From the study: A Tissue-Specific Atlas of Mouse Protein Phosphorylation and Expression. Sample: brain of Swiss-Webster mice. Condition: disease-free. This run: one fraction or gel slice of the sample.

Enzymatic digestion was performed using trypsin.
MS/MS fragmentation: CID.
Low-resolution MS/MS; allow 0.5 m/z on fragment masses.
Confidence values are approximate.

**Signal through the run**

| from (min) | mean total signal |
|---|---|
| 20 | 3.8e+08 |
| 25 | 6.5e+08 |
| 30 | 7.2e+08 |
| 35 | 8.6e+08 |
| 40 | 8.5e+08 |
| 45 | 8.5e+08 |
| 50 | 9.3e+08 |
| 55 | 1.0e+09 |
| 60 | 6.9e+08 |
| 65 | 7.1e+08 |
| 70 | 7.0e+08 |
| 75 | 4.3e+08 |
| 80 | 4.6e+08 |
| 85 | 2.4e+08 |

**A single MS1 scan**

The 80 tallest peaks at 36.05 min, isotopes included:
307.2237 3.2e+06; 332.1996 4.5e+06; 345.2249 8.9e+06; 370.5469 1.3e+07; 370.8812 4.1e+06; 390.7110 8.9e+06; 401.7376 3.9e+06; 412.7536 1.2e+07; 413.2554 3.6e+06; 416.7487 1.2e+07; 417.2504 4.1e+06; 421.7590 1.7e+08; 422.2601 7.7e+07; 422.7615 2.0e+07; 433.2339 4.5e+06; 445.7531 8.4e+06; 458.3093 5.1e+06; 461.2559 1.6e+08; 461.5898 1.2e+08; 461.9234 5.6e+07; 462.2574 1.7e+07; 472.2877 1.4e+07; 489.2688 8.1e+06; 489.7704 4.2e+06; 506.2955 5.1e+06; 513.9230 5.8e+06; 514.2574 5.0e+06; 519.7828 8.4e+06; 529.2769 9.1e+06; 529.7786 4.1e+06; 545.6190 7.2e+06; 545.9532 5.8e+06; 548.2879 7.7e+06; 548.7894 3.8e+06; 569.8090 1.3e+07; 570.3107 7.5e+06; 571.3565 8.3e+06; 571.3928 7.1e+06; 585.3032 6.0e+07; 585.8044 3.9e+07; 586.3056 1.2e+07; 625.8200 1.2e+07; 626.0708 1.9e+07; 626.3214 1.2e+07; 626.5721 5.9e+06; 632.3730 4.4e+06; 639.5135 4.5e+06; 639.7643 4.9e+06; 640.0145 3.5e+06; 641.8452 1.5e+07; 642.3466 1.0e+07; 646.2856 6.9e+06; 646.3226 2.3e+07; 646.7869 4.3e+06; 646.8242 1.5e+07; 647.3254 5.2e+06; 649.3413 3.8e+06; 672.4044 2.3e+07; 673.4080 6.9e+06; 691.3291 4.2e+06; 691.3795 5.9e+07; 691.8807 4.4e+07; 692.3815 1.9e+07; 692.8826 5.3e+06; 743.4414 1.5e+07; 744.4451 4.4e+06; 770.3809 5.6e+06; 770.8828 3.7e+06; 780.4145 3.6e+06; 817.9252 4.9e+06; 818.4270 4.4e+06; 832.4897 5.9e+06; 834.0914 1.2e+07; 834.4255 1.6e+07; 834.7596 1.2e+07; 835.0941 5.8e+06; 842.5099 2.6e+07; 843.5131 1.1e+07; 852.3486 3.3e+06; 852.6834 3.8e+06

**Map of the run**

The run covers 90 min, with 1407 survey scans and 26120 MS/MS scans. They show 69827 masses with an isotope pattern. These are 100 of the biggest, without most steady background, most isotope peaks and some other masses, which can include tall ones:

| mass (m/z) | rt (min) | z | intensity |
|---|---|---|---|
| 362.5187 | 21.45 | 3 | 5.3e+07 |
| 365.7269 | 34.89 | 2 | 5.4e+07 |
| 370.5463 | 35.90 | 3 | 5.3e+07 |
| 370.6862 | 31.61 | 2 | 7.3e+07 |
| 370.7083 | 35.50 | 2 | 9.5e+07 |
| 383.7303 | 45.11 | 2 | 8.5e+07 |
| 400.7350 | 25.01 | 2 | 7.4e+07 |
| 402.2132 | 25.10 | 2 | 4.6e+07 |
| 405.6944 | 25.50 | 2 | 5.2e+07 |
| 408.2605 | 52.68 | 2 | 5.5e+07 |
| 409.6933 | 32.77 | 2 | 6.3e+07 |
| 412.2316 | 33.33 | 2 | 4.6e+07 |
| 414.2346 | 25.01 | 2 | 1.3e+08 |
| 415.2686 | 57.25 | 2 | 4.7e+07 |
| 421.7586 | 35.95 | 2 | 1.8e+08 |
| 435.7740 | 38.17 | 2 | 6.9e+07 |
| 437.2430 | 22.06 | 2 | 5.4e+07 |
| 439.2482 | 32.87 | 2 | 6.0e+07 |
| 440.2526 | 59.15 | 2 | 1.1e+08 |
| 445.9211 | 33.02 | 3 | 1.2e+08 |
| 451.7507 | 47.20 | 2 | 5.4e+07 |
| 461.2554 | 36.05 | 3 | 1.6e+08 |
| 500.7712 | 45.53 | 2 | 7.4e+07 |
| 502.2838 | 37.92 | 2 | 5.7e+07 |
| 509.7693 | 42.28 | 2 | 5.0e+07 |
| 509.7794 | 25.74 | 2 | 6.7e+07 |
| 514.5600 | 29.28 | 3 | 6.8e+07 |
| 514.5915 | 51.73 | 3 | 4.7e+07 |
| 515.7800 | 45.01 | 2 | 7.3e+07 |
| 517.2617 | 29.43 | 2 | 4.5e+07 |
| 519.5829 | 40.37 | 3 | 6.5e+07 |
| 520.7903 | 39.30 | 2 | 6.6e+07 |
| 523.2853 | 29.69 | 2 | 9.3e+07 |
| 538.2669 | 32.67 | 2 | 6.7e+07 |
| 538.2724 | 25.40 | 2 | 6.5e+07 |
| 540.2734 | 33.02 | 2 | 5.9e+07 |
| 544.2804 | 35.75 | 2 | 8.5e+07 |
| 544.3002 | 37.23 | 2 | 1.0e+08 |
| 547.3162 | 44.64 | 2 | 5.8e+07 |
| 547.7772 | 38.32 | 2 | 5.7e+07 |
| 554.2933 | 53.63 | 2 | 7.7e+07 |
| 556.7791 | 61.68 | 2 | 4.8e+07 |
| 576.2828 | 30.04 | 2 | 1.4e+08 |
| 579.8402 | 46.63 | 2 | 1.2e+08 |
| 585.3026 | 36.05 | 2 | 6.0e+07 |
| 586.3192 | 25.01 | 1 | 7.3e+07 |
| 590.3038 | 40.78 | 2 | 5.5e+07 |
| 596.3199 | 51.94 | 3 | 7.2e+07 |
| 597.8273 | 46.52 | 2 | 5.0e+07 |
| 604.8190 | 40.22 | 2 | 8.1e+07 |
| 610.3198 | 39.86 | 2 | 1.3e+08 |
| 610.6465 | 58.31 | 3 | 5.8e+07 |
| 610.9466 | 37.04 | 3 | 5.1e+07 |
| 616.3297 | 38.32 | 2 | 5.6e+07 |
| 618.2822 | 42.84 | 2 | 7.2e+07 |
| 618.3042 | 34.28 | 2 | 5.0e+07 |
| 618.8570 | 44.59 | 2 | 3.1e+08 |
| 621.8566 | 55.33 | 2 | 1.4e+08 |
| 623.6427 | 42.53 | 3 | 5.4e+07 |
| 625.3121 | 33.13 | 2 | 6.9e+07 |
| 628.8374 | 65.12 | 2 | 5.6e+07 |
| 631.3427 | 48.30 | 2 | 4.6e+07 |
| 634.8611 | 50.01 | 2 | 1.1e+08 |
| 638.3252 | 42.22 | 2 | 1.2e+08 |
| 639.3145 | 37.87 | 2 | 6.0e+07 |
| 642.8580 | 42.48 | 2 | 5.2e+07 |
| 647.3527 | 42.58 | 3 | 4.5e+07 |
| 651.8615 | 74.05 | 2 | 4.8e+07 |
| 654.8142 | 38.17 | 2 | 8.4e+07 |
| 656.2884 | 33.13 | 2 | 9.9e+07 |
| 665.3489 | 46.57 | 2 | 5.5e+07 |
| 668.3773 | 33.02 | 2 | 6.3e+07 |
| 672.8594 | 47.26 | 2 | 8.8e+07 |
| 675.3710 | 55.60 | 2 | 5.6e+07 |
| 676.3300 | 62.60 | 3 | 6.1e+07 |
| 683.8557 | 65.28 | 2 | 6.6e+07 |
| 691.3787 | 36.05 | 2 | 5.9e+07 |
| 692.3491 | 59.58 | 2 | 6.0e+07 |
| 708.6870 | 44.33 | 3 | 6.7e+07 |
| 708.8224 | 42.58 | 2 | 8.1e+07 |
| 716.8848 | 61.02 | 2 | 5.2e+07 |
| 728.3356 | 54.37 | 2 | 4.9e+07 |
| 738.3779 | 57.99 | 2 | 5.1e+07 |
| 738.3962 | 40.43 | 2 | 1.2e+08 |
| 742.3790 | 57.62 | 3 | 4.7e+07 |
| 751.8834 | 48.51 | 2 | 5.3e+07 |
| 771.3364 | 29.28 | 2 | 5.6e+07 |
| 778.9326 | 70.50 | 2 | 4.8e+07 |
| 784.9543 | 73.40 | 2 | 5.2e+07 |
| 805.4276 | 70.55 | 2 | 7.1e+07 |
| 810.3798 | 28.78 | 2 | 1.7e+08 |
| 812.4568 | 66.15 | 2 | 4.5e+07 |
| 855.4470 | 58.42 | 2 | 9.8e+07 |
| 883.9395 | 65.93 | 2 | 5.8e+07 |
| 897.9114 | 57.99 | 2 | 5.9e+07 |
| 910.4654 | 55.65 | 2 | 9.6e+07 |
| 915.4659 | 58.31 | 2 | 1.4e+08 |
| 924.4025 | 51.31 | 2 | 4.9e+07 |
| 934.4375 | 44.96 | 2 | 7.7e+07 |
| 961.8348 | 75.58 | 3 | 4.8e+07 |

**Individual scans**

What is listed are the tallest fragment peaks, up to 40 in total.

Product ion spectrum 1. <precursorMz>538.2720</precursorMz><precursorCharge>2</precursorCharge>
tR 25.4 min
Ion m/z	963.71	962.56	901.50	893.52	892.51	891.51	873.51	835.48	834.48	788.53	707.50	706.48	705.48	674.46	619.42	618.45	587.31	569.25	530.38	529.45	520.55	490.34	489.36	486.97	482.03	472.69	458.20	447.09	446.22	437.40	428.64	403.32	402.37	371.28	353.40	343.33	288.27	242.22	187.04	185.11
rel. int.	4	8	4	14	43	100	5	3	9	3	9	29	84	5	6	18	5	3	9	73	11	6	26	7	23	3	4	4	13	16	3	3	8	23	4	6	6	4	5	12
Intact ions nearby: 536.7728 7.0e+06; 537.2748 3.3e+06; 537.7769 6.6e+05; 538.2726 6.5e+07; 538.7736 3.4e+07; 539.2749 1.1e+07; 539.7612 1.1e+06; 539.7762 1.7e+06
Possible sequences:
1) LAGESESNLR (0.99)
From: Transitional endoplasmic reticulum ATPase (Vcp, Q01853)
Peaks accounted for: 185.11: b2; 242.22: b3; 288.27: y2; 343.33: a4; 371.28: b4; 402.37: y3; 403.32: y3 M+1; 437.40: y8-H2O++; 446.22: y8++; 458.20: b5; 482.03: y9++; 489.36: y4; 490.34: y4 M+1; 529.45: p-H2O++; 569.25: b6-H2O; 587.31: b6; 618.45: y5; 619.42: y5 M+1; 674.46: b7; 705.48: y6; 706.48: y6 M+1; 788.53: b8; 834.48: y7; 835.48: y7 M+1; 891.51: y8; 892.51: y8 M+1; 901.50: b9; 962.56: y9; 963.71: y9 M+1

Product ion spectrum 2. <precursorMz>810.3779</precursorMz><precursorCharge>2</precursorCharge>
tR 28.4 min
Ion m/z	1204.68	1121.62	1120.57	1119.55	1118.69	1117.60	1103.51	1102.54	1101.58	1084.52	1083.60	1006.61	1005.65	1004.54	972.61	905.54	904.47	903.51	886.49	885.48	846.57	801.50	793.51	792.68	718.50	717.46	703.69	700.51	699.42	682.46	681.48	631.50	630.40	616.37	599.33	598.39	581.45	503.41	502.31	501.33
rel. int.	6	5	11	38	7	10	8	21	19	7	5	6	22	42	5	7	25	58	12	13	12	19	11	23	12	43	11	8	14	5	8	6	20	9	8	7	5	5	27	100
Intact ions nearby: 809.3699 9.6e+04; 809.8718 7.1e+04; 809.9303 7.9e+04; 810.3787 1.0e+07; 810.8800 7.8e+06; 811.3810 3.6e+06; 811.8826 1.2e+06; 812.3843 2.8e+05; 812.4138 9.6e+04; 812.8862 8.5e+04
Possible sequences:
1) VDNSSLTGESEPQTR (0.99)
From: Sodium/potassium-transporting ATPase subunit alpha-2 (Atp1a2, Q6PIE5) (or a close relative)
Peaks accounted for: 501.33: y4; 502.31: y4 M+1; 598.39: b6-H2O; 599.33: b6-NH3; 616.37: b6; 630.40: y5; 631.50: y5 M+1; 699.42: b7-H2O or y6-H2O; 703.69: y13++; 717.46: y6 or b7; 801.50: p-H2O++; 846.57: y7; 885.48: b9-H2O or y8-H2O; 903.51: y8; 904.47: y8 M+1; 972.61: b10-H2O; 1004.54: y9; 1005.65: y9 M+1; 1101.58: b11-H2O; 1102.54: b11-NH3; 1103.51: b11-NH3 M+1; 1117.60: y10; 1118.69: y10 M+1; 1119.55: b11; 1120.57: b11 M+1; 1204.68: y11

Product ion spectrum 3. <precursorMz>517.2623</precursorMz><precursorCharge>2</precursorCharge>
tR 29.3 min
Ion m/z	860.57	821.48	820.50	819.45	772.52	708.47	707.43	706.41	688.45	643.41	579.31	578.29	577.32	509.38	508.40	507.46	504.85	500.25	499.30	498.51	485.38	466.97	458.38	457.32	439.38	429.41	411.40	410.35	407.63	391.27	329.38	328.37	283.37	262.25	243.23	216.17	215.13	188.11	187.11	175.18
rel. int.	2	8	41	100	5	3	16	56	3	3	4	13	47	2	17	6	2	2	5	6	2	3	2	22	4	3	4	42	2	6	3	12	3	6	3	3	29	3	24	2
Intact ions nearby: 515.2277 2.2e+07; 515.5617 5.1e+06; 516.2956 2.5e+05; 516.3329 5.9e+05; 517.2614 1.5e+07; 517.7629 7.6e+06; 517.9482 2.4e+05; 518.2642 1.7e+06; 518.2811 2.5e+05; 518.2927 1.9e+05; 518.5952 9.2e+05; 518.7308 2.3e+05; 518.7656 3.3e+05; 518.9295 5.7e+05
Possible sequences:
1) TLLEGEESR (0.99)
From: Keratin, type II cytoskeletal 1 (KRT1, P04264, Homo sapiens) (or a close relative), a common contaminant
Peaks accounted for: 175.18: y1; 187.11: a2; 215.13: b2; 262.25: y2; 328.37: b3; 391.27: y3; 410.35: y7++; 429.41: a4; 439.38: b4-H2O; 457.32: b4; 458.38: b4 M+1; 466.97: y8++; 508.40: p-H2O++; 577.32: y5; 578.29: y5 M+1; 643.41: b6; 688.45: y6-H2O; 706.41: y6; 707.43: y6 M+1; 772.52: b7; 819.45: y7; 820.50: y7 M+1

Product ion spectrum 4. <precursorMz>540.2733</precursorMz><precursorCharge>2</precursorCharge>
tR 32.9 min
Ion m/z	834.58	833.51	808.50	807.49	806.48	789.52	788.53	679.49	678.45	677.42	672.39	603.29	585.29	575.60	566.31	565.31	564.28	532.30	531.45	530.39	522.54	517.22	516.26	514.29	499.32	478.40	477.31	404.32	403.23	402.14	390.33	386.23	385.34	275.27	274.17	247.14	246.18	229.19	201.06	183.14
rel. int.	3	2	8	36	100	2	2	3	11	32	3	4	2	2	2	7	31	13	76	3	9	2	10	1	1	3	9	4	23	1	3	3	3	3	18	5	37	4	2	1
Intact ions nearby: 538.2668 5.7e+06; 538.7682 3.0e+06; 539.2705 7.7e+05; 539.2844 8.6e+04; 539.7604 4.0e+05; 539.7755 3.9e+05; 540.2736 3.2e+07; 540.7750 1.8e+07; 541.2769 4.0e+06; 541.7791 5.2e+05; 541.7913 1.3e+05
Possible sequences:
1) C[+57.0215]IELSSGSVK (0.99)
From: Sodium/potassium-transporting ATPase subunit alpha-3 (Atp1a3, Q6PIC6)
Peaks accounted for: 229.19: y2-NH3; 246.18: y2 or a2; 274.17: b2; 385.34: b3-H2O; 386.23: b3-NH3; 390.33: y4; 403.23: b3; 404.32: b3 M+1; 477.31: y5; 478.40: y5 M+1; 516.26: b4; 517.22: b4 M+1; 531.45: p-H2O++; 564.28: y6; 565.31: y6 M+1; 585.29: b5-H2O; 603.29: b5; 672.39: b6-H2O; 677.42: y7; 678.45: y7 M+1; 788.53: y8-H2O; 789.52: y8-NH3; 806.48: y8; 807.49: y8 M+1

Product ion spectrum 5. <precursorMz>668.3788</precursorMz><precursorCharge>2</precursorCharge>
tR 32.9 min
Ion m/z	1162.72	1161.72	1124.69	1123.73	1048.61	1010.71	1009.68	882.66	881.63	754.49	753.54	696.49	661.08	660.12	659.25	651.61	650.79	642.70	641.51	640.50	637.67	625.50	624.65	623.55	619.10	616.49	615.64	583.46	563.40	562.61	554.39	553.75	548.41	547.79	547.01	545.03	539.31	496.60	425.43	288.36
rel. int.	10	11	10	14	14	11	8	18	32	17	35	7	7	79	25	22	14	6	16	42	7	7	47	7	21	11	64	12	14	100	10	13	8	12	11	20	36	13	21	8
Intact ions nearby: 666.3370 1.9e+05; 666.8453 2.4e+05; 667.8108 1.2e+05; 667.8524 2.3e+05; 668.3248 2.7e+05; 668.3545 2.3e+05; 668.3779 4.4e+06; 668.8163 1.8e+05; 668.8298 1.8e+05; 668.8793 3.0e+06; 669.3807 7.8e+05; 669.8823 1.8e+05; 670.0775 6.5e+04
Possible sequences:
1) VLNQQLTNHIR (0.99)
From: Dynamin-1 (Dnm1, P39053) (or a close relative)
Peaks accounted for: 288.36: y2; 425.43: y3; 496.60: y8-H2O++; 539.31: y4; 562.61: y9++; 583.46: b5; 619.10: y10++; 623.55: y5-NH3; 640.50: y5; 641.51: y5 M+1; 696.49: b6; 753.54: y6; 754.49: y6 M+1; 881.63: y7; 882.66: y7 M+1; 1009.68: y8; 1048.61: b9; 1123.73: y9; 1124.69: y9 M+1; 1161.72: b10

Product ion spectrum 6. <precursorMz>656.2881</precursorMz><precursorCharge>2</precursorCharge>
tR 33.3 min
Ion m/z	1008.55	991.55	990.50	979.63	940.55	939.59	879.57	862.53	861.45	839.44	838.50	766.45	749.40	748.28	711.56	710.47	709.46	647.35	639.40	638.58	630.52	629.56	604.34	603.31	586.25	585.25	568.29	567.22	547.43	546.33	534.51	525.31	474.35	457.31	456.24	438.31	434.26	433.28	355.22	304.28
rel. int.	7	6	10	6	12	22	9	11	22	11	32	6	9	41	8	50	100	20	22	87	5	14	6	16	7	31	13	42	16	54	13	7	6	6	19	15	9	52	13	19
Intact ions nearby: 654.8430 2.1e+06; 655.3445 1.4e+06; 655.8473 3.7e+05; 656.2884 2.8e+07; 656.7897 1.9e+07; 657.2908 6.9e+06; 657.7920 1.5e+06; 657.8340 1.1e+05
Possible sequences:
1) EDQTEYLEER (0.99)
From: Heat shock protein HSP 90-beta (Hsp90ab1, P11499) (or a close relative)
Peaks accounted for: 304.28: y2; 355.22: b3-H2O; 433.28: y3; 434.26: y3 M+1; 456.24: b4-H2O; 474.35: b4; 525.31: y8-H2O++; 534.51: y8++; 546.33: y4; 547.43: y4 M+1; 585.25: b5-H2O; 603.31: b5; 604.34: b5 M+1; 647.35: p-H2O++; 709.46: y5; 710.47: y5 M+1; 748.28: b6-H2O; 766.45: b6; 838.50: y6; 839.44: y6 M+1; 861.45: b7-H2O; 862.53: b7-H2O M+1; 879.57: b7; 939.59: y7; 940.55: y7 M+1; 990.50: b8-H2O; 1008.55: b8

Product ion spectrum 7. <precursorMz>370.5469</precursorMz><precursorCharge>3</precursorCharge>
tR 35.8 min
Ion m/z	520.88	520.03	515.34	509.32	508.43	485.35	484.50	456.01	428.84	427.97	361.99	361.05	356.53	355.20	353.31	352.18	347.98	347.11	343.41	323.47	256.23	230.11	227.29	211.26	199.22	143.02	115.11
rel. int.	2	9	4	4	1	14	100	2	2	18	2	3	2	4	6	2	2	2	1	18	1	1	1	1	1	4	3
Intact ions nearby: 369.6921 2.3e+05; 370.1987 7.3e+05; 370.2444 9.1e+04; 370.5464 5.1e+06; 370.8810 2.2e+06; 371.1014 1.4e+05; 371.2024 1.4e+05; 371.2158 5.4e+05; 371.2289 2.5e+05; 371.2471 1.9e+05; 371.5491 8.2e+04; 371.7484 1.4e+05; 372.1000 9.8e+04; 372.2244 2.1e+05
Possible sequences:
1) AALC[+57.0215]AVHVIR (0.99)
From: AP-1 complex subunit gamma-1 (Ap1g1, P22892)
Peaks accounted for: 115.11: a2; 143.02: b2; 323.47: y8+++; 347.98: y6++; 353.31: b7-H2O++; 427.97: y7++; 484.50: y8++; 520.03: y9++

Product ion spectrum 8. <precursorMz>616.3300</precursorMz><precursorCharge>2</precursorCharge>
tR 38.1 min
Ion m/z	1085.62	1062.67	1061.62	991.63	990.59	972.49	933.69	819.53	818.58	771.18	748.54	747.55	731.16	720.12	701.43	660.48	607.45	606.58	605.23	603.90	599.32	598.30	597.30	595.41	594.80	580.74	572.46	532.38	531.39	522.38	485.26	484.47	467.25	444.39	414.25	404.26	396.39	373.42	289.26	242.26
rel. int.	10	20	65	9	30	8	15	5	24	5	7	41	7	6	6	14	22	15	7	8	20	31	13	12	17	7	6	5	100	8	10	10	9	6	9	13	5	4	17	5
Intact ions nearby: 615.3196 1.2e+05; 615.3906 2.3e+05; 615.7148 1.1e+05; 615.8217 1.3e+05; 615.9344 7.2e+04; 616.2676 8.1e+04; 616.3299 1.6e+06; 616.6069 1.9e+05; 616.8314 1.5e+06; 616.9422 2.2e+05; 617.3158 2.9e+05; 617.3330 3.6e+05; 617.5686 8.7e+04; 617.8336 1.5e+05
Possible sequences:
1) AVAGDASESALLK (0.99)
From: Sodium/potassium-transporting ATPase subunit alpha-1 (Atp1a1, Q8VDN2)
Peaks accounted for: 373.42: y3; 396.39: b5-H2O; 414.25: b5; 444.39: y4; 467.25: b6-H2O; 485.26: b6; 522.38: y11-H2O++; 531.39: y5; 532.38: y5 M+1; 580.74: y12++; 607.45: p-H2O++; 660.48: y6; 701.43: b8; 747.55: y7; 748.54: y7 M+1; 818.58: y8; 819.53: y8 M+1; 933.69: y9; 972.49: b11; 990.59: y10; 991.63: y10 M+1; 1061.62: y11; 1062.67: y11 M+1; 1085.62: b12

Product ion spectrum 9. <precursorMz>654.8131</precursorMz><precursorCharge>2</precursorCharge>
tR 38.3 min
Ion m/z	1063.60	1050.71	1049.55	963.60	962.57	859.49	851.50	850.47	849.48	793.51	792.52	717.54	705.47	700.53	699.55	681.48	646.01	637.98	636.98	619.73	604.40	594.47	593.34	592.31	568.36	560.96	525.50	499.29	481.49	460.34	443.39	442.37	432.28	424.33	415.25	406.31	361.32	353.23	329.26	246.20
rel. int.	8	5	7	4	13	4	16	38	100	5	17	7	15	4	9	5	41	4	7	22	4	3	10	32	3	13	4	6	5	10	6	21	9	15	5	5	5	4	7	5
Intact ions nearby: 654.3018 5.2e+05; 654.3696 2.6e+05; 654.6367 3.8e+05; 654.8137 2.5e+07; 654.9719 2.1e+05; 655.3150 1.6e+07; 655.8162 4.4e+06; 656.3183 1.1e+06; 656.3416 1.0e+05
Possible sequences:
1) TSASIGSLC[+57.0215]ADAR (0.99)
From: Myelin proteolipid protein (Plp1, P60202)
Peaks accounted for: 246.20: y2; 329.26: b4-H2O; 353.23: y6++; 361.32: y3; 415.25: y4-NH3; 432.28: y4; 442.37: b5-H2O; 443.39: b5-H2O M+1; 460.34: b5; 499.29: b6-H2O; 525.50: y10++; 560.96: y11++; 592.31: y5; 593.34: y5 M+1; 604.40: b7; 646.01: p-H2O++; 699.55: b8-H2O; 700.53: b8-H2O M+1; 705.47: y6; 717.54: b8; 792.52: y7; 793.51: y7 M+1; 849.48: y8; 850.47: y8 M+1; 859.49: b9-H2O; 962.57: y9; 963.60: y9 M+1; 1049.55: y10; 1050.71: y10 M+1; 1063.60: b11

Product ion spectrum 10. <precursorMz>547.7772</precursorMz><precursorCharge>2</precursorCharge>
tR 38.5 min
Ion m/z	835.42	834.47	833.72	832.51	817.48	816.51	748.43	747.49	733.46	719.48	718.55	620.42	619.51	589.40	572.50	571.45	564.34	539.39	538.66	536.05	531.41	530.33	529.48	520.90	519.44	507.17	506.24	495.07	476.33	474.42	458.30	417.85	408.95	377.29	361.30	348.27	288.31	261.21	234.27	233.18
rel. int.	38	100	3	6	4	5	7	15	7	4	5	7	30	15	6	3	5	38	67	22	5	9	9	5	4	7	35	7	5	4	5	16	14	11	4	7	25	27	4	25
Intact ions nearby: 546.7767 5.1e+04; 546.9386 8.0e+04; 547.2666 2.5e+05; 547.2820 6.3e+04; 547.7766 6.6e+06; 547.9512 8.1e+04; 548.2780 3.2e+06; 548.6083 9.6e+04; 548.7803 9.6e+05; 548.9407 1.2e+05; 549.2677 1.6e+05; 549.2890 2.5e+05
Possible sequences:
1) FLSQIESDR (0.99)
From: Hexokinase-1 (Hk1, P17710) (or a close relative)
Peaks accounted for: 233.18: a2; 261.21: b2; 348.27: b3; 377.29: y3; 408.95: y7-H2O++; 417.85: y7++; 458.30: b4-H2O; 474.42: y8++; 476.33: b4; 506.24: y4; 507.17: y4 M+1; 538.66: p-H2O++; 571.45: b5-H2O; 572.50: b5-NH3; 589.40: b5; 619.51: y5; 620.42: y5 M+1; 718.55: b6; 747.49: y6; 748.43: y6 M+1; 816.51: y7-H2O; 834.47: y7; 835.42: y7 M+1

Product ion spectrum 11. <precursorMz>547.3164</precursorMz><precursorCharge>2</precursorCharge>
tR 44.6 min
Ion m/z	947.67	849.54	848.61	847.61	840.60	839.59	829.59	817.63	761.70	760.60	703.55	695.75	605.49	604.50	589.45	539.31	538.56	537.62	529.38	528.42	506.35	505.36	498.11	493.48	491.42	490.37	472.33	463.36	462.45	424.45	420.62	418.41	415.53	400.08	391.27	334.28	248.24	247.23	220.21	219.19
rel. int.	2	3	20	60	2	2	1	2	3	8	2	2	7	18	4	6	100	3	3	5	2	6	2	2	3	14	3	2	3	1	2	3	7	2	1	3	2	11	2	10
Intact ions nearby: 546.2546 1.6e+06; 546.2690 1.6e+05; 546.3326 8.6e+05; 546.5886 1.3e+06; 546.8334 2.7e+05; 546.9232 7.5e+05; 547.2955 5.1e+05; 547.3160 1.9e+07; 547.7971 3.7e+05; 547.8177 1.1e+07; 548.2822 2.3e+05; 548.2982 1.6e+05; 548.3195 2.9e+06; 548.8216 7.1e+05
Possible sequences:
1) VFSGVVSTGLK (0.99)
From: Elongation factor 2 (Eef2, P58252)
Peaks accounted for: 219.19: a2; 247.23: b2; 334.28: b3; 391.27: b4; 418.41: y4; 462.45: a5; 472.33: b5-H2O; 490.37: b5; 491.42: b5 M+1; 498.11: y10++; 505.36: y5; 506.35: y5 M+1; 538.56: p-H2O++; 589.45: b6; 604.50: y6; 605.49: y6 M+1; 760.60: y8; 761.70: y8 M+1; 829.59: y9-H2O; 847.61: y9; 848.61: y9 M+1; 947.67: b10

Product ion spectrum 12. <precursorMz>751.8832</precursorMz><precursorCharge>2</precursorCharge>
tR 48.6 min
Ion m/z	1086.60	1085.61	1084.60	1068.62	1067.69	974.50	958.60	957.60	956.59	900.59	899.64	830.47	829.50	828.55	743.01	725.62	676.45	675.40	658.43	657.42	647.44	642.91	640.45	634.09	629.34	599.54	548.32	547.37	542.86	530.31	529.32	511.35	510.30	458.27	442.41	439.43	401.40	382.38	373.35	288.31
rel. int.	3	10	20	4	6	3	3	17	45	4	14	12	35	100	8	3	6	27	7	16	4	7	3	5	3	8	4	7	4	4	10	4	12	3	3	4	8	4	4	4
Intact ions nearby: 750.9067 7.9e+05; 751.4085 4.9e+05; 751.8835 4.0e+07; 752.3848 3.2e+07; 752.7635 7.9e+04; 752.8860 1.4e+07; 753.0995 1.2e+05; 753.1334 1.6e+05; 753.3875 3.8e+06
Possible sequences:
1) AFSIQGAPSDSGPLR (0.99)
From: Amphiphysin (Amph, Q7TQF7)
Peaks accounted for: 288.31: y2; 401.40: b4-H2O; 442.41: y4; 529.32: b5-H2O or y5; 542.86: y11++; 547.37: b5; 599.54: y12++; 642.91: y13++; 647.44: a7; 657.42: b7-H2O; 675.40: b7; 676.45: b7 M+1; 743.01: p-H2O++; 828.55: y8; 829.50: y8 M+1; 899.64: y9; 900.59: y9 M+1; 956.59: y10; 957.60: y10 M+1; 974.50: b10; 1084.60: y11; 1085.61: y11 M+1

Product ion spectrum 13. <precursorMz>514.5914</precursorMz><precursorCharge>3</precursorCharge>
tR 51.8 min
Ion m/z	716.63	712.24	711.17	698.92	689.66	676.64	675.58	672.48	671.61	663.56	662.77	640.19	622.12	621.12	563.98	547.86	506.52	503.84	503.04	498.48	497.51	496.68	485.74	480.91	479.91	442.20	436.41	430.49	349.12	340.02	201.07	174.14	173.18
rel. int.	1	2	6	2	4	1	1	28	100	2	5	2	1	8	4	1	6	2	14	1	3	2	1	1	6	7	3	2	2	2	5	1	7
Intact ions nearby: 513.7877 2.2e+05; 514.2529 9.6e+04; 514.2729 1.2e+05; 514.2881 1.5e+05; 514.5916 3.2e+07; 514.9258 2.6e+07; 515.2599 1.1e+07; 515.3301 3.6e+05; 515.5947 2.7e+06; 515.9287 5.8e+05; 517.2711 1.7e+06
Possible sequences:
1) SLTNDWEEHLAVK (0.99)
From: Heat shock protein HSP 90-alpha (Hsp90aa1, P07901)
Peaks accounted for: 173.18: a2; 201.07: b2; 506.52: y8++; 563.98: y9++; 621.12: y10++; 671.61: y11++

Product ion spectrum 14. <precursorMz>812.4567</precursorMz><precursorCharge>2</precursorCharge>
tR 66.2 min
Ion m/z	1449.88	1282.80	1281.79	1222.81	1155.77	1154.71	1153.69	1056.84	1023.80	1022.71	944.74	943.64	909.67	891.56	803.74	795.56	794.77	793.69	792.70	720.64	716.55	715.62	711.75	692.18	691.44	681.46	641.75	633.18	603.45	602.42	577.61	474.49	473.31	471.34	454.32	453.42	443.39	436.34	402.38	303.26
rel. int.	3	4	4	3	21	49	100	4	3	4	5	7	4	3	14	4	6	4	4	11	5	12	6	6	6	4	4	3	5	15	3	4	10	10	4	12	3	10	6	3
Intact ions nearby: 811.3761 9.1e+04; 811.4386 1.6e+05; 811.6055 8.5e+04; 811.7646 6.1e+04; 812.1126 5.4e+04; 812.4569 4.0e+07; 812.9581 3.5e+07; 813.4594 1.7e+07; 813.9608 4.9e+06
Possible sequences:
1) LAGTQPLEVLEAVQR (0.99)
From: Ubiquitin-like modifier-activating enzyme 1 (Uba1, Q02053)
Peaks accounted for: 303.26: y2; 402.38: y3; 443.39: a5; 453.42: b5-H2O; 471.34: b5; 473.31: y4; 474.49: y4 M+1; 577.61: y10++; 602.42: y5; 603.45: y5 M+1; 681.46: b7; 692.18: y12++; 715.62: y6; 716.55: y6 M+1; 720.64: y13++; 803.74: p-H2O++; 891.56: b9-H2O; 909.67: b9; 943.64: y8; 944.74: y8 M+1; 1022.71: b10; 1023.80: b10 M+1; 1056.84: y9; 1153.69: y10; 1154.71: y10 M+1; 1222.81: b12; 1281.79: y11; 1282.80: y11 M+1; 1449.88: b14

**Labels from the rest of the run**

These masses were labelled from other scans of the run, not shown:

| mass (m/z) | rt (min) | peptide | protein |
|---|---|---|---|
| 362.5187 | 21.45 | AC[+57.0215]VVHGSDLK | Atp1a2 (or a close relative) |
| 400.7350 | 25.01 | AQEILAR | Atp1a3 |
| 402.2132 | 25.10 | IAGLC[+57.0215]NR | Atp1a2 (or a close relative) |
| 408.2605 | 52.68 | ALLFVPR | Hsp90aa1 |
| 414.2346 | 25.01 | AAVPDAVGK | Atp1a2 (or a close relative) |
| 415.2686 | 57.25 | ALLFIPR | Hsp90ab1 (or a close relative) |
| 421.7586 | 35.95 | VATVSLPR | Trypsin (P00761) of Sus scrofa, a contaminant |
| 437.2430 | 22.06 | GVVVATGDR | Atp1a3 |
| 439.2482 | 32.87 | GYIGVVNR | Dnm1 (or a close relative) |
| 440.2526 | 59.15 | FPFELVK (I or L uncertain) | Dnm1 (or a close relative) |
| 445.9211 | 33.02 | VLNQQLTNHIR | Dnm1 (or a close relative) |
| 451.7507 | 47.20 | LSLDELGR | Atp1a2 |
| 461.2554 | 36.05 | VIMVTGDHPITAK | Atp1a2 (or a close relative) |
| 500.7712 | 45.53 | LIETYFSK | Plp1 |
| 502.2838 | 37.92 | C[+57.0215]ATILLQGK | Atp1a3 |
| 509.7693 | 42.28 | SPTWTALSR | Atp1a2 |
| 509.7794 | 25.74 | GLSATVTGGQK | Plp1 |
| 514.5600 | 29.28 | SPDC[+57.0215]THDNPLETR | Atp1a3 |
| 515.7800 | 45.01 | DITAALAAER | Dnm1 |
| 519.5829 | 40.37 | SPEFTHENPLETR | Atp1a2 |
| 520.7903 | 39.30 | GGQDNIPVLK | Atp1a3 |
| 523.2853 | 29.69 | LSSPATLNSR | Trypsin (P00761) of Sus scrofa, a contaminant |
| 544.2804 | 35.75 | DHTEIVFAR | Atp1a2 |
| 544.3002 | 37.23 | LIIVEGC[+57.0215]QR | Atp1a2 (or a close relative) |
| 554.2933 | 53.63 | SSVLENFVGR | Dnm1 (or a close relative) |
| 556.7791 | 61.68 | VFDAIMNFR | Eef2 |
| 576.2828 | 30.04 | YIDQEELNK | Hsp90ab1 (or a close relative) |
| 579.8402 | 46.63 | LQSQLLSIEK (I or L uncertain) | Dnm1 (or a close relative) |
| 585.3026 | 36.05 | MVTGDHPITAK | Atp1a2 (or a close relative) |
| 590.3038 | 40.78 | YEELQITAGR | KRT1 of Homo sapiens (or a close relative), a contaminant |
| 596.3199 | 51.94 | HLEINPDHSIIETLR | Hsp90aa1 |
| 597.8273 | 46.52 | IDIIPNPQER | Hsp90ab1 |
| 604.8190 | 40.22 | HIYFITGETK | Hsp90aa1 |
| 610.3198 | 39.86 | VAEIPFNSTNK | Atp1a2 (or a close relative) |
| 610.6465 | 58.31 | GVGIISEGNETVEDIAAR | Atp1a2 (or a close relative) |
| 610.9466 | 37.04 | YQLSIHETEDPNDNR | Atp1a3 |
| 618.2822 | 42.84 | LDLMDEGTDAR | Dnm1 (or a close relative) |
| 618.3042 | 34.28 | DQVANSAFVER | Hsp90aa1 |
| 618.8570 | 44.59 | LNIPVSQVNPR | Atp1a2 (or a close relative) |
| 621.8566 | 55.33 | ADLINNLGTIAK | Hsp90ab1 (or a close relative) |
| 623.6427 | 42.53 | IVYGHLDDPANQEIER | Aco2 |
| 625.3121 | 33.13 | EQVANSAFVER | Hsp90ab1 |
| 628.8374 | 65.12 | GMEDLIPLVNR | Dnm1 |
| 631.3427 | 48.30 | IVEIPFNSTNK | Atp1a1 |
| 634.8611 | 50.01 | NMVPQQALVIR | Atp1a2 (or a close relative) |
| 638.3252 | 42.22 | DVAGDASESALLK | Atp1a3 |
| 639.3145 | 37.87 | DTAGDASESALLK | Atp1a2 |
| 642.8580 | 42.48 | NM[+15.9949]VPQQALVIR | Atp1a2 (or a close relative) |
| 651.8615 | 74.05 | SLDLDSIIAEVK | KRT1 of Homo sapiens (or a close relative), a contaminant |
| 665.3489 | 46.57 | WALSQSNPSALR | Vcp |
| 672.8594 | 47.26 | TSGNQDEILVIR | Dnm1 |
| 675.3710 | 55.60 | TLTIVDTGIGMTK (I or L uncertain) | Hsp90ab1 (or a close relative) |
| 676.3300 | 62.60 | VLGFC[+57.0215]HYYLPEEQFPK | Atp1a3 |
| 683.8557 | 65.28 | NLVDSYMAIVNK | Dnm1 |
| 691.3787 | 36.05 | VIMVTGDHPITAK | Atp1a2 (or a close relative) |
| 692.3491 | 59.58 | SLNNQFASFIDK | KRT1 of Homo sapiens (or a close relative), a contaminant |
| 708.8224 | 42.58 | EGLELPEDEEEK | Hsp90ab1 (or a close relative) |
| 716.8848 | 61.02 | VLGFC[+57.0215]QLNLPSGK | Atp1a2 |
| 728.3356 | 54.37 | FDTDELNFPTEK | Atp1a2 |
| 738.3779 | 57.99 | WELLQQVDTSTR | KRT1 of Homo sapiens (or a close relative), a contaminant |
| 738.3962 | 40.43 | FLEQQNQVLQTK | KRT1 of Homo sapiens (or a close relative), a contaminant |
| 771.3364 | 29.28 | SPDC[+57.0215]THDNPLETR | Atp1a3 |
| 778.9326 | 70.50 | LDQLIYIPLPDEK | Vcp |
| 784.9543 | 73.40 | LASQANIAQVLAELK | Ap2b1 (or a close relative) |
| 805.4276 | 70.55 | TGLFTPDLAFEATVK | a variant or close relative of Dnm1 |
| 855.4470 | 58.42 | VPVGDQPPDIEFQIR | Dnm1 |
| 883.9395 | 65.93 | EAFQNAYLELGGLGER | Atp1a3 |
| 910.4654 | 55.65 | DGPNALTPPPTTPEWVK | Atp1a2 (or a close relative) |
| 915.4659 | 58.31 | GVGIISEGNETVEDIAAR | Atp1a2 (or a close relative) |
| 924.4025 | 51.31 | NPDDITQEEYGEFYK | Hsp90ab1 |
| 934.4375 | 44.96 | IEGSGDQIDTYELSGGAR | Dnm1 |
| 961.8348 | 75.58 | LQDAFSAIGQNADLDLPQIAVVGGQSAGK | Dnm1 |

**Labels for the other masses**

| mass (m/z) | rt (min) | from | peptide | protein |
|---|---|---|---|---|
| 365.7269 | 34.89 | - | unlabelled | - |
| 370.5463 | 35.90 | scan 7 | AALC[+57.0215]AVHVIR | Ap1g1 |
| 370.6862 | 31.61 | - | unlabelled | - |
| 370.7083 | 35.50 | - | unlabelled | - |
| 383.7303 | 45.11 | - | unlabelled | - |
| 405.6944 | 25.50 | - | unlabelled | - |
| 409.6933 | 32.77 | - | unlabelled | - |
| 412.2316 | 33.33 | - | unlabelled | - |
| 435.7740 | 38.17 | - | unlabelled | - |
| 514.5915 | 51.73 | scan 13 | SLTNDWEEHLAVK | Hsp90aa1 |
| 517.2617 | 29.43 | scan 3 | TLLEGEESR | KRT1 of Homo sapiens (or a close relative), a contaminant |
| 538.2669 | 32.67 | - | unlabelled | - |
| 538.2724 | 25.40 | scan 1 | LAGESESNLR | Vcp |
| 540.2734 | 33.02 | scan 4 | C[+57.0215]IELSSGSVK | Atp1a3 |
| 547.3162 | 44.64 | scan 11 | VFSGVVSTGLK | Eef2 |
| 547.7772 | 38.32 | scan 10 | FLSQIESDR | Hk1 (or a close relative) |
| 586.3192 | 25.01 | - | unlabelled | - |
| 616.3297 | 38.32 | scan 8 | AVAGDASESALLK | Atp1a1 |
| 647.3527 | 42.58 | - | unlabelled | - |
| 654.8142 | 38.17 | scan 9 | TSASIGSLC[+57.0215]ADAR | Plp1 |
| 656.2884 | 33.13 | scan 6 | EDQTEYLEER | Hsp90ab1 (or a close relative) |
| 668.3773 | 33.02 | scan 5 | VLNQQLTNHIR | Dnm1 (or a close relative) |
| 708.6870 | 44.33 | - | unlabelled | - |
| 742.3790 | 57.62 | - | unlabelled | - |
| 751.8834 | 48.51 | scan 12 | AFSIQGAPSDSGPLR | Amph |
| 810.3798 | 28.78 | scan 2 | VDNSSLTGESEPQTR | Atp1a2 (or a close relative) |
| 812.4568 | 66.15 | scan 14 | LAGTQPLEVLEAVQR | Uba1 |
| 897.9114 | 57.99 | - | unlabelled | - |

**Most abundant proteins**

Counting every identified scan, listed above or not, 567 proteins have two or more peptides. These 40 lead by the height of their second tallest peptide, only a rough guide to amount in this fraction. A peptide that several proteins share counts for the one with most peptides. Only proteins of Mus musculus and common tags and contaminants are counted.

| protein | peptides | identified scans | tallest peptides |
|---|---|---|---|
| Sodium/potassium-transporting ATPase subunit alpha-2 (Atp1a2, Q6PIE5) | 63 | 306 | 3.1e+08 1.7e+08 1.6e+08 |
| Heat shock protein HSP 90-beta (Hsp90ab1, P11499) | 58 | 220 | 1.4e+08 1.4e+08 1.4e+08 |
| Dynamin-1 (Dnm1, P39053) | 73 | 331 | 1.2e+08 1.2e+08 1.1e+08 |
| Sodium/potassium-transporting ATPase subunit alpha-3 (Atp1a3, Q6PIC6) | 37 | 267 | 1.2e+08 1.1e+08 7.4e+07 |
| Trypsin (P00761, Sus scrofa), a common contaminant | 8 | 31 | 1.8e+08 9.3e+07 8.0e+07 |
| Heat shock protein HSP 90-alpha (Hsp90aa1, P07901) | 38 | 153 | 8.4e+07 8.1e+07 7.2e+07 |
| Myelin proteolipid protein (Plp1, P60202) | 7 | 21 | 8.4e+07 7.4e+07 6.7e+07 |
| Keratin, type II cytoskeletal 1 (KRT1, P04264, Homo sapiens), a common contaminant | 35 | 95 | 1.2e+08 6.0e+07 5.5e+07 |
| Transitional endoplasmic reticulum ATPase (Vcp, Q01853) | 59 | 189 | 6.5e+07 5.5e+07 4.8e+07 |
| Elongation factor 2 (Eef2, P58252) | 55 | 170 | 5.8e+07 4.8e+07 4.1e+07 |
| Sodium/potassium-transporting ATPase subunit alpha-1 (Atp1a1, Q8VDN2) | 28 | 94 | 5.6e+07 4.6e+07 3.8e+07 |
| AP-2 complex subunit beta (Ap2b1, Q9DBG3) | 63 | 189 | 5.2e+07 4.3e+07 3.9e+07 |
| Hexokinase-1 (Hk1, P17710) | 43 | 127 | 5.7e+07 4.2e+07 4.2e+07 |
| Keratin, type I cytoskeletal 9 (KRT9, P35527, Homo sapiens), a common contaminant | 31 | 75 | 5.6e+07 4.1e+07 2.9e+07 |
| Glycogen phosphorylase, muscle form (Pygm, Q9WUB3) | 52 | 117 | 3.9e+07 3.8e+07 3.5e+07 |
| Amphiphysin (Amph, Q7TQF7) | 22 | 54 | 5.3e+07 3.8e+07 2.8e+07 |
| Ubiquitin-like modifier-activating enzyme 1 (Uba1, Q02053) | 56 | 200 | 4.5e+07 3.5e+07 2.7e+07 |
| AP-2 complex subunit alpha-1 (Ap2a1, P17426) | 50 | 133 | 3.6e+07 3.5e+07 3.3e+07 |
| Aconitate hydratase, mitochondrial (Aco2, Q99KI0) | 38 | 96 | 5.4e+07 3.5e+07 3.1e+07 |
| Endoplasmin (Hsp90b1, P08113) | 49 | 125 | 4.9e+07 3.3e+07 2.7e+07 |
| Glycogen phosphorylase, brain form (Pygb, Q8CI94) | 38 | 120 | 3.9e+07 3.1e+07 3.0e+07 |
| Heat shock 70 kDa protein 4 (Hspa4, Q61316) | 48 | 136 | 3.2e+07 2.9e+07 2.4e+07 |
| Myelin-associated glycoprotein (Mag, P20917) | 15 | 39 | 3.1e+07 2.8e+07 2.4e+07 |
| Keratin, type I cytoskeletal 10 (KRT10, P13645, Homo sapiens), a common contaminant | 29 | 69 | 2.7e+07 2.6e+07 2.5e+07 |
| Sarcoplasmic/endoplasmic reticulum calcium ATPase 2 (Atp2a2, O55143) | 51 | 156 | 3.5e+07 2.3e+07 2.3e+07 |
| AP-2 complex subunit alpha-2 (Ap2a2, P17427) | 35 | 93 | 2.3e+07 2.3e+07 2.1e+07 |
| Puromycin-sensitive aminopeptidase (Npepps, Q11011) | 46 | 111 | 2.4e+07 2.1e+07 2.0e+07 |
| Heat shock protein 105 kDa (Hsph1, Q61699) | 42 | 98 | 2.6e+07 2.1e+07 1.7e+07 |
| Ubiquitin carboxyl-terminal hydrolase 5 (Usp5, P56399) | 32 | 88 | 2.8e+07 2.1e+07 1.5e+07 |
| Plasma membrane calcium-transporting ATPase 2 (Atp2b2, Q9R0K7) | 38 | 86 | 2.6e+07 2.0e+07 1.7e+07 |
| 2-oxoglutarate dehydrogenase complex component E1 (Ogdh, Q60597) | 51 | 109 | 2.6e+07 1.9e+07 1.9e+07 |
| Tyrosine-protein phosphatase non-receptor type substrate 1 (Sirpa, P97797) | 12 | 44 | 2.1e+07 1.9e+07 1.8e+07 |
| Synaptic vesicle glycoprotein 2A (Sv2a, Q9JIS5) | 14 | 31 | 2.0e+07 1.9e+07 1.1e+07 |
| A-type potassium channel modulatory protein DPP6 (Dpp6, Q9Z218) | 30 | 73 | 1.8e+07 1.7e+07 1.7e+07 |
| Heat shock 70 kDa protein 4L (Hspa4l, P48722) | 40 | 96 | 2.8e+07 1.6e+07 1.6e+07 |
| 2-oxoglutarate dehydrogenase-like, mitochondrial (Ogdhl, B2RXT3) | 30 | 70 | 1.7e+07 1.6e+07 1.0e+07 |
| Cytosolic 10-formyltetrahydrofolate dehydrogenase (Aldh1l1, Q8R0Y6) | 53 | 97 | 1.6e+07 1.5e+07 1.4e+07 |
| Dynamin-3 (Dnm3, Q8BZ98) | 38 | 79 | 1.5e+07 1.5e+07 1.0e+07 |
| Importin subunit beta-1 (Kpnb1, P70168) | 33 | 72 | 2.3e+07 1.5e+07 1.3e+07 |
| Reticulon-1 (Rtn1, Q8K0T0) | 24 | 57 | 2.4e+07 1.4e+07 1.3e+07 |

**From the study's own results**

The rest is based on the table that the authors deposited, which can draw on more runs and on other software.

Title: Protein expression across nine mouse tissues: brain, brown fat, heart, kidney, liver, lung, pancreas, spleen and testis (rows 1–204 of 3679)

Protein extracts from nine tissues of healthy mice were separated by SDS-PAGE, cut into gel fractions, digested with trypsin and analysed by LC-MS/MS. Abundance is estimated from spectral counts, the number of peptide spectra matched to each protein, without phosphopeptide enrichment. The survey was run alongside a phosphoproteome map of the same tissues.

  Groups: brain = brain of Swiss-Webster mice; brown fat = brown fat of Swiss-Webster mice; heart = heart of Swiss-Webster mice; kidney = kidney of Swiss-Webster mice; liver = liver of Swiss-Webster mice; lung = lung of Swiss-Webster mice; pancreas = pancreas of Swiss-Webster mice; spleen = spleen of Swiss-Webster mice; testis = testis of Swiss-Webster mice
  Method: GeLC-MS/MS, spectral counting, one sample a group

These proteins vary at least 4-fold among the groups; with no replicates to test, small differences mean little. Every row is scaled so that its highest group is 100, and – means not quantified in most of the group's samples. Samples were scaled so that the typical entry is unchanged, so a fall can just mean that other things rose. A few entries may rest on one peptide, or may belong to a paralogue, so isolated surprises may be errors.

gene	description	brain	brown fat	heart	kidney	liver	lung	pancreas	spleen	testis
Fasn	Fatty acid synthase	11	100	7	8	14	13	15	5	8
Ahnak	AHNAK nucleoprotein isoform 1	6	75	56	2	7	100	23	22	23
Cps1	Carbamoyl-phosphate synthase [ammonia], mitochondrial	<1	3	6	9	100	2	6	<1	<1
Acaca	Acetyl-CoA carboxylase 1	10	100	4	5	14	8	6	4	11
Atp2a2	Sarcoplasmic/endoplasmic reticulum calcium ATPase 2	17	9	100	10	7	8	11	4	7
Alb	Albumin	19	100	89	55	48	91	64	30	44
Lrp2	Low-density lipoprotein receptor-related protein 2	–	–	<1	100	5	3	–	<1	–
Tuba1a	Tubulin alpha-1A chain	100	26	27	27	18	35	20	30	32
Slc25a4	ADP/ATP translocase 1	19	33	100	27	10	12	15	8	6
Acacb	Acetyl-CoA carboxylase 2	2	100	16	4	13	2	13	1	2
Aco2	Aconitate hydratase, mitochondrial	28	100	62	34	18	10	14	7	7
Eef1a1	Elongation factor 1-alpha 1	22	33	25	35	27	30	100	41	31
Amy2a5	Pancreatic alpha-amylase 2a5	<1	<1	<1	<1	2	9	100	6	–
Mtap2	Microtubule-associated protein 2	100	4	–	<1	<1	<1	<1	–	–
Ryr2	Ryanodine receptor 2	28	<1	100	<1	<1	<1	–	<1	<1
Acly	ATP-citrate synthase	19	100	8	13	23	22	20	8	11
Tubb2b	Tubulin beta-2B chain	100	33	28	35	21	30	23	30	27
Atp5b	ATP synthase subunit beta, mitochondrial	34	33	100	61	28	20	33	22	16
Flna	Filamin-A	15	46	47	54	26	100	36	69	34
Acaa2	3-ketoacyl-CoA thiolase, mitochondrial	5	100	46	30	41	8	7	5	6
Hdlbp	Vigilin	4	13	10	13	23	14	100	8	5
Ogdh	2-oxoglutarate dehydrogenase complex component E1	17	100	69	34	15	16	11	9	8
Atp1a3	Sodium/potassium-transporting ATPase subunit alpha-3	100	19	20	34	9	7	8	4	4
Atp5a1	ATP synthase subunit alpha, mitochondrial	31	27	100	47	27	20	22	13	16
Macf1	Microtubule-actin cross-linking factor 1	36	22	28	57	24	100	10	46	33
Gpd1	Glycerol-3-phosphate dehydrogenase [NAD(+)], cytoplasmic	6	100	9	16	14	3	4	<1	3
Rrbp1	Ribosome-binding protein 1	<1	15	7	12	39	22	100	9	7
Ucp1	Mitochondrial brown fat uncoupling protein 1	<1	100	7	2	<1	<1	–	<1	–
Nnt	NAD(P) transhydrogenase, mitochondrial	<1	6	100	40	26	13	30	8	9
P4hb	Protein disulfide-isomerase	6	13	11	14	31	24	100	10	10
Acadvl	Very long-chain specific acyl-CoA dehydrogenase, mitochondrial	3	100	61	22	17	7	7	2	5
Ctrb1	Chymotrypsinogen B	–	–	<1	–	2	2	100	1	–
Tln1	Talin-1	23	100	53	73	42	96	51	84	38
Mtap1a	Microtubule-associated protein 1A	100	5	7	–	<1	1	–	1	1
Cpt1b	Carnitine O-palmitoyltransferase 1, muscle isoform	–	100	82	8	1	<1	–	–	<1
Dmbt1	Scavenger receptor cysteine-rich domain-containing protein DMBT1	–	–	–	–	–	<1	100	1	–
Hadha	Trifunctional enzyme subunit alpha, mitochondrial	11	100	83	36	37	11	13	10	12
Tkt	Transketolase	25	100	9	31	23	32	23	26	9
Mtap1b	Microtubule-associated protein 1B	100	8	5	<1	<1	8	3	<1	19
Gpd2	Glycerol-3-phosphate dehydrogenase, mitochondrial	26	100	7	13	15	8	2	6	1
Ncam1	Neural cell adhesion molecule 1	100	4	1	2	<1	–	–	<1	–
Ckb	Creatine kinase B-type	100	13	12	5	4	9	12	6	4
Hba-a2	Putative uncharacterized protein	34	76	62	41	52	100	38	72	22
Sdha	Succinate dehydrogenase [ubiquinone] flavoprotein subunit, mitochondrial	21	100	92	47	27	14	15	10	18
Gcn1l1	GCN1 general control of amino-acid synthesis 1-like 1	18	18	23	44	39	20	100	26	45
Hspa5	Endoplasmic reticulum chaperone BiP	23	44	35	28	46	33	100	24	46
Plin	perilipin	–	100	<1	–	<1	<1	–	–	<1
Spna2	Spectrin alpha chain, brain	100	93	54	76	20	47	49	27	40
Pdia2	Protein disulfide-isomerase A2	–	–	–	–	<1	1	100	3	–
Vps13c	Intermembrane lipid transfer protein VPS13C	29	100	34	22	31	27	17	33	21
Myh9	Myosin-9	34	63	42	76	57	81	100	71	22
Hbb-b1	Hemoglobin subunit beta-1	36	80	66	43	61	100	32	64	23
Pkm2	Pyruvate kinase isozymes M1/M2	44	100	61	27	9	25	29	26	22
Copa	Coatomer subunit alpha	24	37	38	27	31	36	100	33	29
Naca	Nascent polypeptide-associated complex subunit alpha, muscle-specific form	2	20	100	3	3	5	3	5	3
RP23-395H4.4	Elastase-2A	–	–	–	–	1	<1	100	2	–
Dmxl2	DmX-like protein 2	100	2	<1	3	1	–	5	–	12
Snd1	Staphylococcal nuclease domain-containing protein 1	13	16	15	17	36	16	100	12	9
Cad	Multifunctional protein CAD	15	7	13	11	20	14	100	35	41
Dmd	Dystrophin	<1	–	100	<1	<1	1	1	–	<1
Cubn	Cubilin	–	–	–	100	2	–	–	–	–
Pcx	Putative uncharacterized protein	27	100	21	58	72	17	36	7	15
Mb	Myoglobin	–	14	100	10	2	10	–	<1	–
Actb	Actin, cytoplasmic 1	91	31	17	50	42	62	39	100	38
Immt	MICOS complex subunit Mic60	6	100	56	40	19	14	14	10	11
Dpysl2	Dihydropyrimidinase-related protein 2	100	27	28	17	14	51	9	12	11
Atp1a1	Sodium/potassium-transporting ATPase subunit alpha-1	38	18	62	100	24	21	15	12	9
Fabp4	Fatty acid-binding protein, adipocyte	<1	100	21	7	4	2	9	<1	3
Hspd1	60 kDa heat shock protein, mitochondrial	43	100	94	77	69	20	42	24	23
Hspa9	Stress-70 protein, mitochondrial	30	100	66	44	44	20	22	17	21
Pnliprp1	Inactive pancreatic lipase-related protein 1	–	–	–	–	<1	2	100	2	–
C3	Complement C3	5	100	90	31	82	75	24	28	30
Aldoa	Fructose-bisphosphate aldolase A	100	78	68	27	8	27	20	16	17
Hadhb	Trifunctional enzyme subunit beta, mitochondrial	7	100	69	27	18	6	9	10	15
Atp2b2	Plasma membrane calcium-transporting ATPase 2	100	8	8	6	1	6	2	2	3
Acsl1	Long-chain-fatty-acid--CoA ligase 1	8	100	72	27	48	10	5	6	3
Hyou1	Hypoxia up-regulated protein 1	26	24	24	21	54	31	100	19	36
Slc25a3	Solute carrier family 25 member 3	20	28	100	45	20	14	22	13	9
Spnb2	Spectrin beta chain, brain 1	88	100	52	90	16	38	44	30	34
Atp2a1	Sarcoplasmic/endoplasmic reticulum calcium ATPase 1	21	100	81	12	7	23	11	5	7
Srl	Sarcalumenin	–	17	100	1	–	7	–	–	–
Adh1	Alcohol dehydrogenase 1	–	12	4	30	100	20	2	–	1
Gm3200	similar to Glyceraldehyde-3-phosphate dehydrogenase	100	78	100	69	42	34	8	46	26
Trf	Serotransferrin	19	100	98	48	75	71	46	34	40
Pzp	Pregnancy zone protein	11	100	71	34	42	69	27	26	15
Iqgap1	Ras GTPase-activating-like protein IQGAP1	9	46	40	69	9	100	66	87	32
Sucla2	Succinate--CoA ligase [ADP-forming] subunit beta, mitochondrial	17	100	48	22	19	9	11	8	20
Ank2	Ankyrin-2	100	8	15	4	<1	<1	–	–	3
Mdh2	Malate dehydrogenase, mitochondrial	49	100	94	42	35	13	17	16	13
Akap12	A-kinase anchor protein 12	45	22	35	11	4	99	32	45	100
Aldh1l1	Cytosolic 10-formyltetrahydrofolate dehydrogenase	29	30	1	53	100	9	31	4	10
Hspg2	Basement membrane-specific heparan sulfate proteoglycan core protein	<1	96	100	30	4	27	4	3	5
Flnb	Filamin-B	10	66	54	100	58	69	91	30	22
Rpn2	Dolichyl-diphosphooligosaccharide--protein glycosyltransferase subunit 2	7	19	18	24	39	27	100	32	36
Cs	Citrate synthase, mitochondrial	32	100	88	24	11	10	12	11	12
Myh11	Myosin-11	17	14	18	29	17	49	29	46	100
Pygm	Glycogen phosphorylase, muscle form	29	54	100	14	8	31	3	6	7
Ndufs1	NADH-ubiquinone oxidoreductase 75 kDa subunit, mitochondrial	10	99	100	42	28	15	18	16	12
Cel	Bile salt-activated lipase	–	–	–	–	<1	<1	100	2	–
Ckm	Creatine kinase M-type	<1	64	100	3	–	27	–	–	–
Ywhaz	14-3-3 protein zeta/delta	100	23	31	34	20	29	21	17	22
Serpina3k	Serine protease inhibitor A3K	7	100	85	39	48	81	42	20	36
Lrp1	Prolow-density lipoprotein receptor-related protein 1	60	32	30	20	100	54	9	29	34
Lrpprc	Leucine-rich PPR motif-containing protein, mitochondrial	30	83	100	45	38	15	25	25	25
Etfa	Electron transfer flavoprotein subunit alpha, mitochondrial	13	100	69	30	33	12	13	10	10
Hadh	Hydroxyacyl-coenzyme A dehydrogenase, mitochondrial	4	100	39	29	31	11	10	7	12
Dld	Dihydrolipoyl dehydrogenase, mitochondrial	29	100	63	34	18	14	24	8	15
Synj1	Synaptojanin-1	100	3	4	1	<1	7	–	4	9
Vcl	Vinculin	20	88	83	46	39	100	34	53	38
Ces3	Carboxylesterase 3	–	100	11	24	47	40	4	–	<1
Dync2h1	Cytoplasmic dynein 2 heavy chain 1	14	<1	<1	16	<1	5	3	<1	100
Pnlip	Pancreatic triacylglycerol lipase	–	–	–	–	<1	4	100	3	–
LOC100044223	Alpha-enolase	63	100	28	76	28	19	29	29	24
Tns1	Tensin-1	<1	14	29	15	–	100	<1	2	3
Rtn4	Reticulon-4	100	18	34	10	8	24	7	15	27
Hspa2	Heat shock-related 70 kDa protein 2	8	–	<1	2	–	3	–	<1	100
Vdac1	Non-selective voltage-gated ion channel VDAC1	12	37	100	28	17	14	10	9	9
Cat	Catalase	8	34	19	42	100	33	7	12	7
Ugcgl1	UDP-glucose:glycoprotein glucosyltransferase 1	25	31	35	37	29	34	100	47	52
Cpb1	pancreatic carboxypeptidase B1	–	–	–	–	–	1	100	5	<1
Tln2	Talin-2	98	74	55	100	22	36	37	18	20
Itpr1	Inositol 1,4,5-trisphosphate-gated calcium channel ITPR1	100	72	7	20	10	7	6	12	26
Nbea	Neurobeachin	100	3	2	2	<1	4	6	<1	3
Ass1	Argininosuccinate synthase	3	1	2	92	100	3	9	7	15
Acadl	Long-chain specific acyl-CoA dehydrogenase, mitochondrial	9	100	69	22	29	12	8	9	7
Tubb4	Tubulin beta-4 chain	100	23	25	29	16	30	23	28	31
Car3	Carbonic anhydrase 3	<1	100	22	9	51	20	19	3	3
Uqcrc1	Cytochrome b-c1 complex subunit 1, mitochondrial	11	100	96	46	18	14	26	11	14
Aldob	Fructose-bisphosphate aldolase B	2	5	5	86	100	1	2	1	<1
Eno3	Beta-enolase	23	43	100	14	5	12	4	8	5
Syn1	Synapsin-1	100	6	–	–	–	–	–	–	–
Dysf	Dysferlin	<1	32	100	47	17	24	13	15	<1
Fbp1	Fructose-1,6-bisphosphatase 1	–	–	<1	100	76	–	–	–	19
Agl	amylo-1,6-glucosidase, 4-alpha-glucanotransferase	30	85	100	19	41	10	6	4	4
Stxbp1	Syntaxin-binding protein 1	100	5	3	2	6	9	–	2	6
Copb2	Coatomer subunit beta'	16	34	25	35	36	32	100	36	29
1300010F03Rik	Uncharacterized protein KIAA0564 homolog	8	100	72	70	30	4	23	3	6
Ckmt2	Creatine kinase S-type, mitochondrial	6	18	100	8	<1	4	<1	<1	–
Mtap6	Microtubule-associated protein 6	100	<1	–	–	<1	2	–	–	–
Pfkm	ATP-dependent 6-phosphofructokinase, muscle type	63	47	100	14	4	15	2	7	13
Rpl23	Large ribosomal subunit protein uL14	5	8	6	9	17	8	100	6	6
Ahcy	Adenosylhomocysteinase	9	18	12	27	66	9	100	23	14
IPI00761611	Ring finger protein 213	1	28	23	50	56	41	4	100	19
Stx1b	Syntaxin-1B	100	2	–	–	–	–	–	–	–
Mug1	Murinoglobulin-1	7	97	100	49	76	65	29	30	29
Cpt2	Carnitine O-palmitoyltransferase 2, mitochondrial	4	100	54	36	26	8	11	6	26
Ywhae	14-3-3 protein epsilon	100	31	59	33	23	43	30	22	27
Vars	Valyl-tRNA synthetase	26	36	24	23	32	30	100	47	29
Pcca	Propionyl-CoA carboxylase alpha chain, mitochondrial	18	100	27	47	35	16	35	9	11
Mthfd1	C-1-tetrahydrofolate synthase, cytoplasmic	25	40	34	60	100	32	45	34	14
Spna1	Spectrin alpha chain, erythrocyte	<1	46	38	6	11	61	<1	100	<1
Lipe	Hormone-sensitive lipase	–	100	1	–	–	3	–	1	–
Idh2	Isocitrate dehydrogenase [NADP], mitochondrial	9	72	100	42	21	25	40	14	9
Bhmt	Betaine--homocysteine S-methyltransferase 1	–	–	–	1	100	–	–	–	4
Etfdh	Electron transfer flavoprotein-ubiquinone oxidoreductase, mitochondrial	10	100	80	29	26	6	11	6	9
Rpl3	Large ribosomal subunit protein uL3	<1	29	4	13	20	17	100	38	8
Cadps	Calcium-dependent secretion activator 1	100	<1	–	–	–	<1	–	–	–
Dnm1	Dynamin-1	100	7	<1	<1	<1	1	<1	–	<1
Iars	Isoleucyl-tRNA synthetase, cytoplasmic	24	32	31	20	30	24	100	29	22
Inmt	Indolethylamine N-methyltransferase	–	–	–	6	41	100	<1	–	–
Eif4g1	Eukaryotic translation initiation factor 4 gamma 1	20	40	29	7	40	28	100	40	27
Sec31a	Protein transport protein Sec31A	27	39	29	29	56	38	100	23	24
Vps13a	Intermembrane lipid transfer protein VPS13A	50	100	29	36	22	10	19	18	94
Acadm	Medium-chain specific acyl-CoA dehydrogenase, mitochondrial	3	100	74	59	26	6	4	7	6
Trip11	thyroid hormone receptor interactor 11	8	7	16	21	22	18	100	8	12
Flnc	Filamin-C	1	28	100	2	–	19	11	<1	15
Lama2	Laminin subunit alpha-2	–	31	100	4	<1	7	6	<1	1
Myof	Myoferlin	<1	<1	12	27	2	100	16	3	15
1300001I01Rik	hypothetical protein LOC74148	14	100	65	43	43	10	25	17	17
Fh1	Fumarate hydratase, mitochondrial	32	100	96	43	26	15	29	19	17
Syn2	Synapsin-2	100	3	–	–	5	–	–	–	–
Eno2	Gamma-enolase	100	40	38	19	10	9	8	9	10
Eef1g	Elongation factor 1-gamma	20	27	20	34	21	19	100	29	19
Atp6v1a	V-type proton ATPase catalytic subunit A	100	22	12	73	13	24	16	21	25
Anxa6	Annexin A6	42	100	62	36	34	77	46	43	24
Myom2	myomesin 2	–	5	100	<1	–	2	–	–	–
Wdr7	WD repeat-containing protein 7	100	3	1	2	<1	3	1	3	9
Nsf	Vesicle-fusing ATPase	100	19	11	21	8	16	15	16	7
Scp2	Sterol carrier protein 2	9	29	20	19	100	12	5	4	10
Cpa1	Carboxypeptidase A1	–	–	–	–	–	<1	100	3	–
Try4	Trypsin-4	16	30	34	21	22	21	100	18	13
Dnahc8	Dynein heavy chain 8, axonemal	<1	3	<1	<1	–	–	2	–	100
Slc27a2	Long-chain fatty acid transport protein 2	–	12	–	100	55	–	–	–	–
Pgk1	Phosphoglycerate kinase 1	71	100	82	67	62	27	47	35	18
Lars	Leucyl-tRNA synthetase, cytoplasmic	26	33	32	21	44	31	100	37	34
Uqcrfs1	Cytochrome b-c1 complex subunit Rieske, mitochondrial	11	100	99	44	24	8	11	4	9
Oplah	5-oxoprolinase	15	100	38	32	46	29	14	2	18
Lrba	Lipopolysaccharide-responsive and beige-like anchor protein	26	29	8	100	38	19	63	24	43
Fermt2	Fermitin family homolog 2	21	48	49	33	24	100	5	21	7
Hk1	Hexokinase-1	68	35	100	35	4	24	2	14	16
Dctn1	Dynactin subunit 1	100	46	48	40	14	53	66	29	34
Crmp1	Dihydropyrimidinase-related protein 1	100	<1	<1	–	3	–	–	–	–
Ldhb	L-lactate dehydrogenase B chain	75	82	100	73	12	17	9	5	36
Myh10	Myosin-10	100	18	21	25	6	35	16	12	41
Acox1	Peroxisomal acyl-coenzyme A oxidase 1	9	30	22	79	100	10	1	3	8
Cspg4	Chondroitin sulfate proteoglycan 4	16	100	42	29	–	38	4	<1	6
Dlat	Dihydrolipoyllysine-residue acetyltransferase component of pyruvate dehydrogenase complex, mitochondrial	27	100	78	31	14	13	11	6	19
IPI00123176	37 kDa protein	83	73	100	53	40	28	21	30	23
Ehhadh	Peroxisomal bifunctional enzyme	–	36	2	100	97	2	1	<1	–
Utrn	utrophin	8	100	70	50	45	73	38	15	10
Glud1	Glutamate dehydrogenase 1, mitochondrial	50	71	35	52	100	35	31	20	15
Uqcrc2	Cytochrome b-c1 complex subunit 2, mitochondrial	10	100	73	35	36	15	26	21	23
Ldb3	LIM domain-binding protein 3	–	4	100	–	–	3	–	–	–
Rgn	Regucalcin	–	–	–	2	100	<1	<1	–	–

Known tissue markers peak where expected: Ucp1 in brown fat, carbamoyl-phosphate synthase in liver, megalin (Lrp2) in kidney, ryanodine receptor 2 in heart, Map2 and neurofascin in brain, pancreatic amylase in pancreas and hexokinase-3 in spleen. Brown fat also has the highest counts for the lipogenic enzymes fatty acid synthase, ATP-citrate synthase and acetyl-CoA carboxylase, and for many mitochondrial oxidative enzymes. Albumin is detected in every tissue and complement C4-B in every tissue except brain; both largely reflect blood within the organs. Spectral counting compresses the range between abundant and scarce proteins.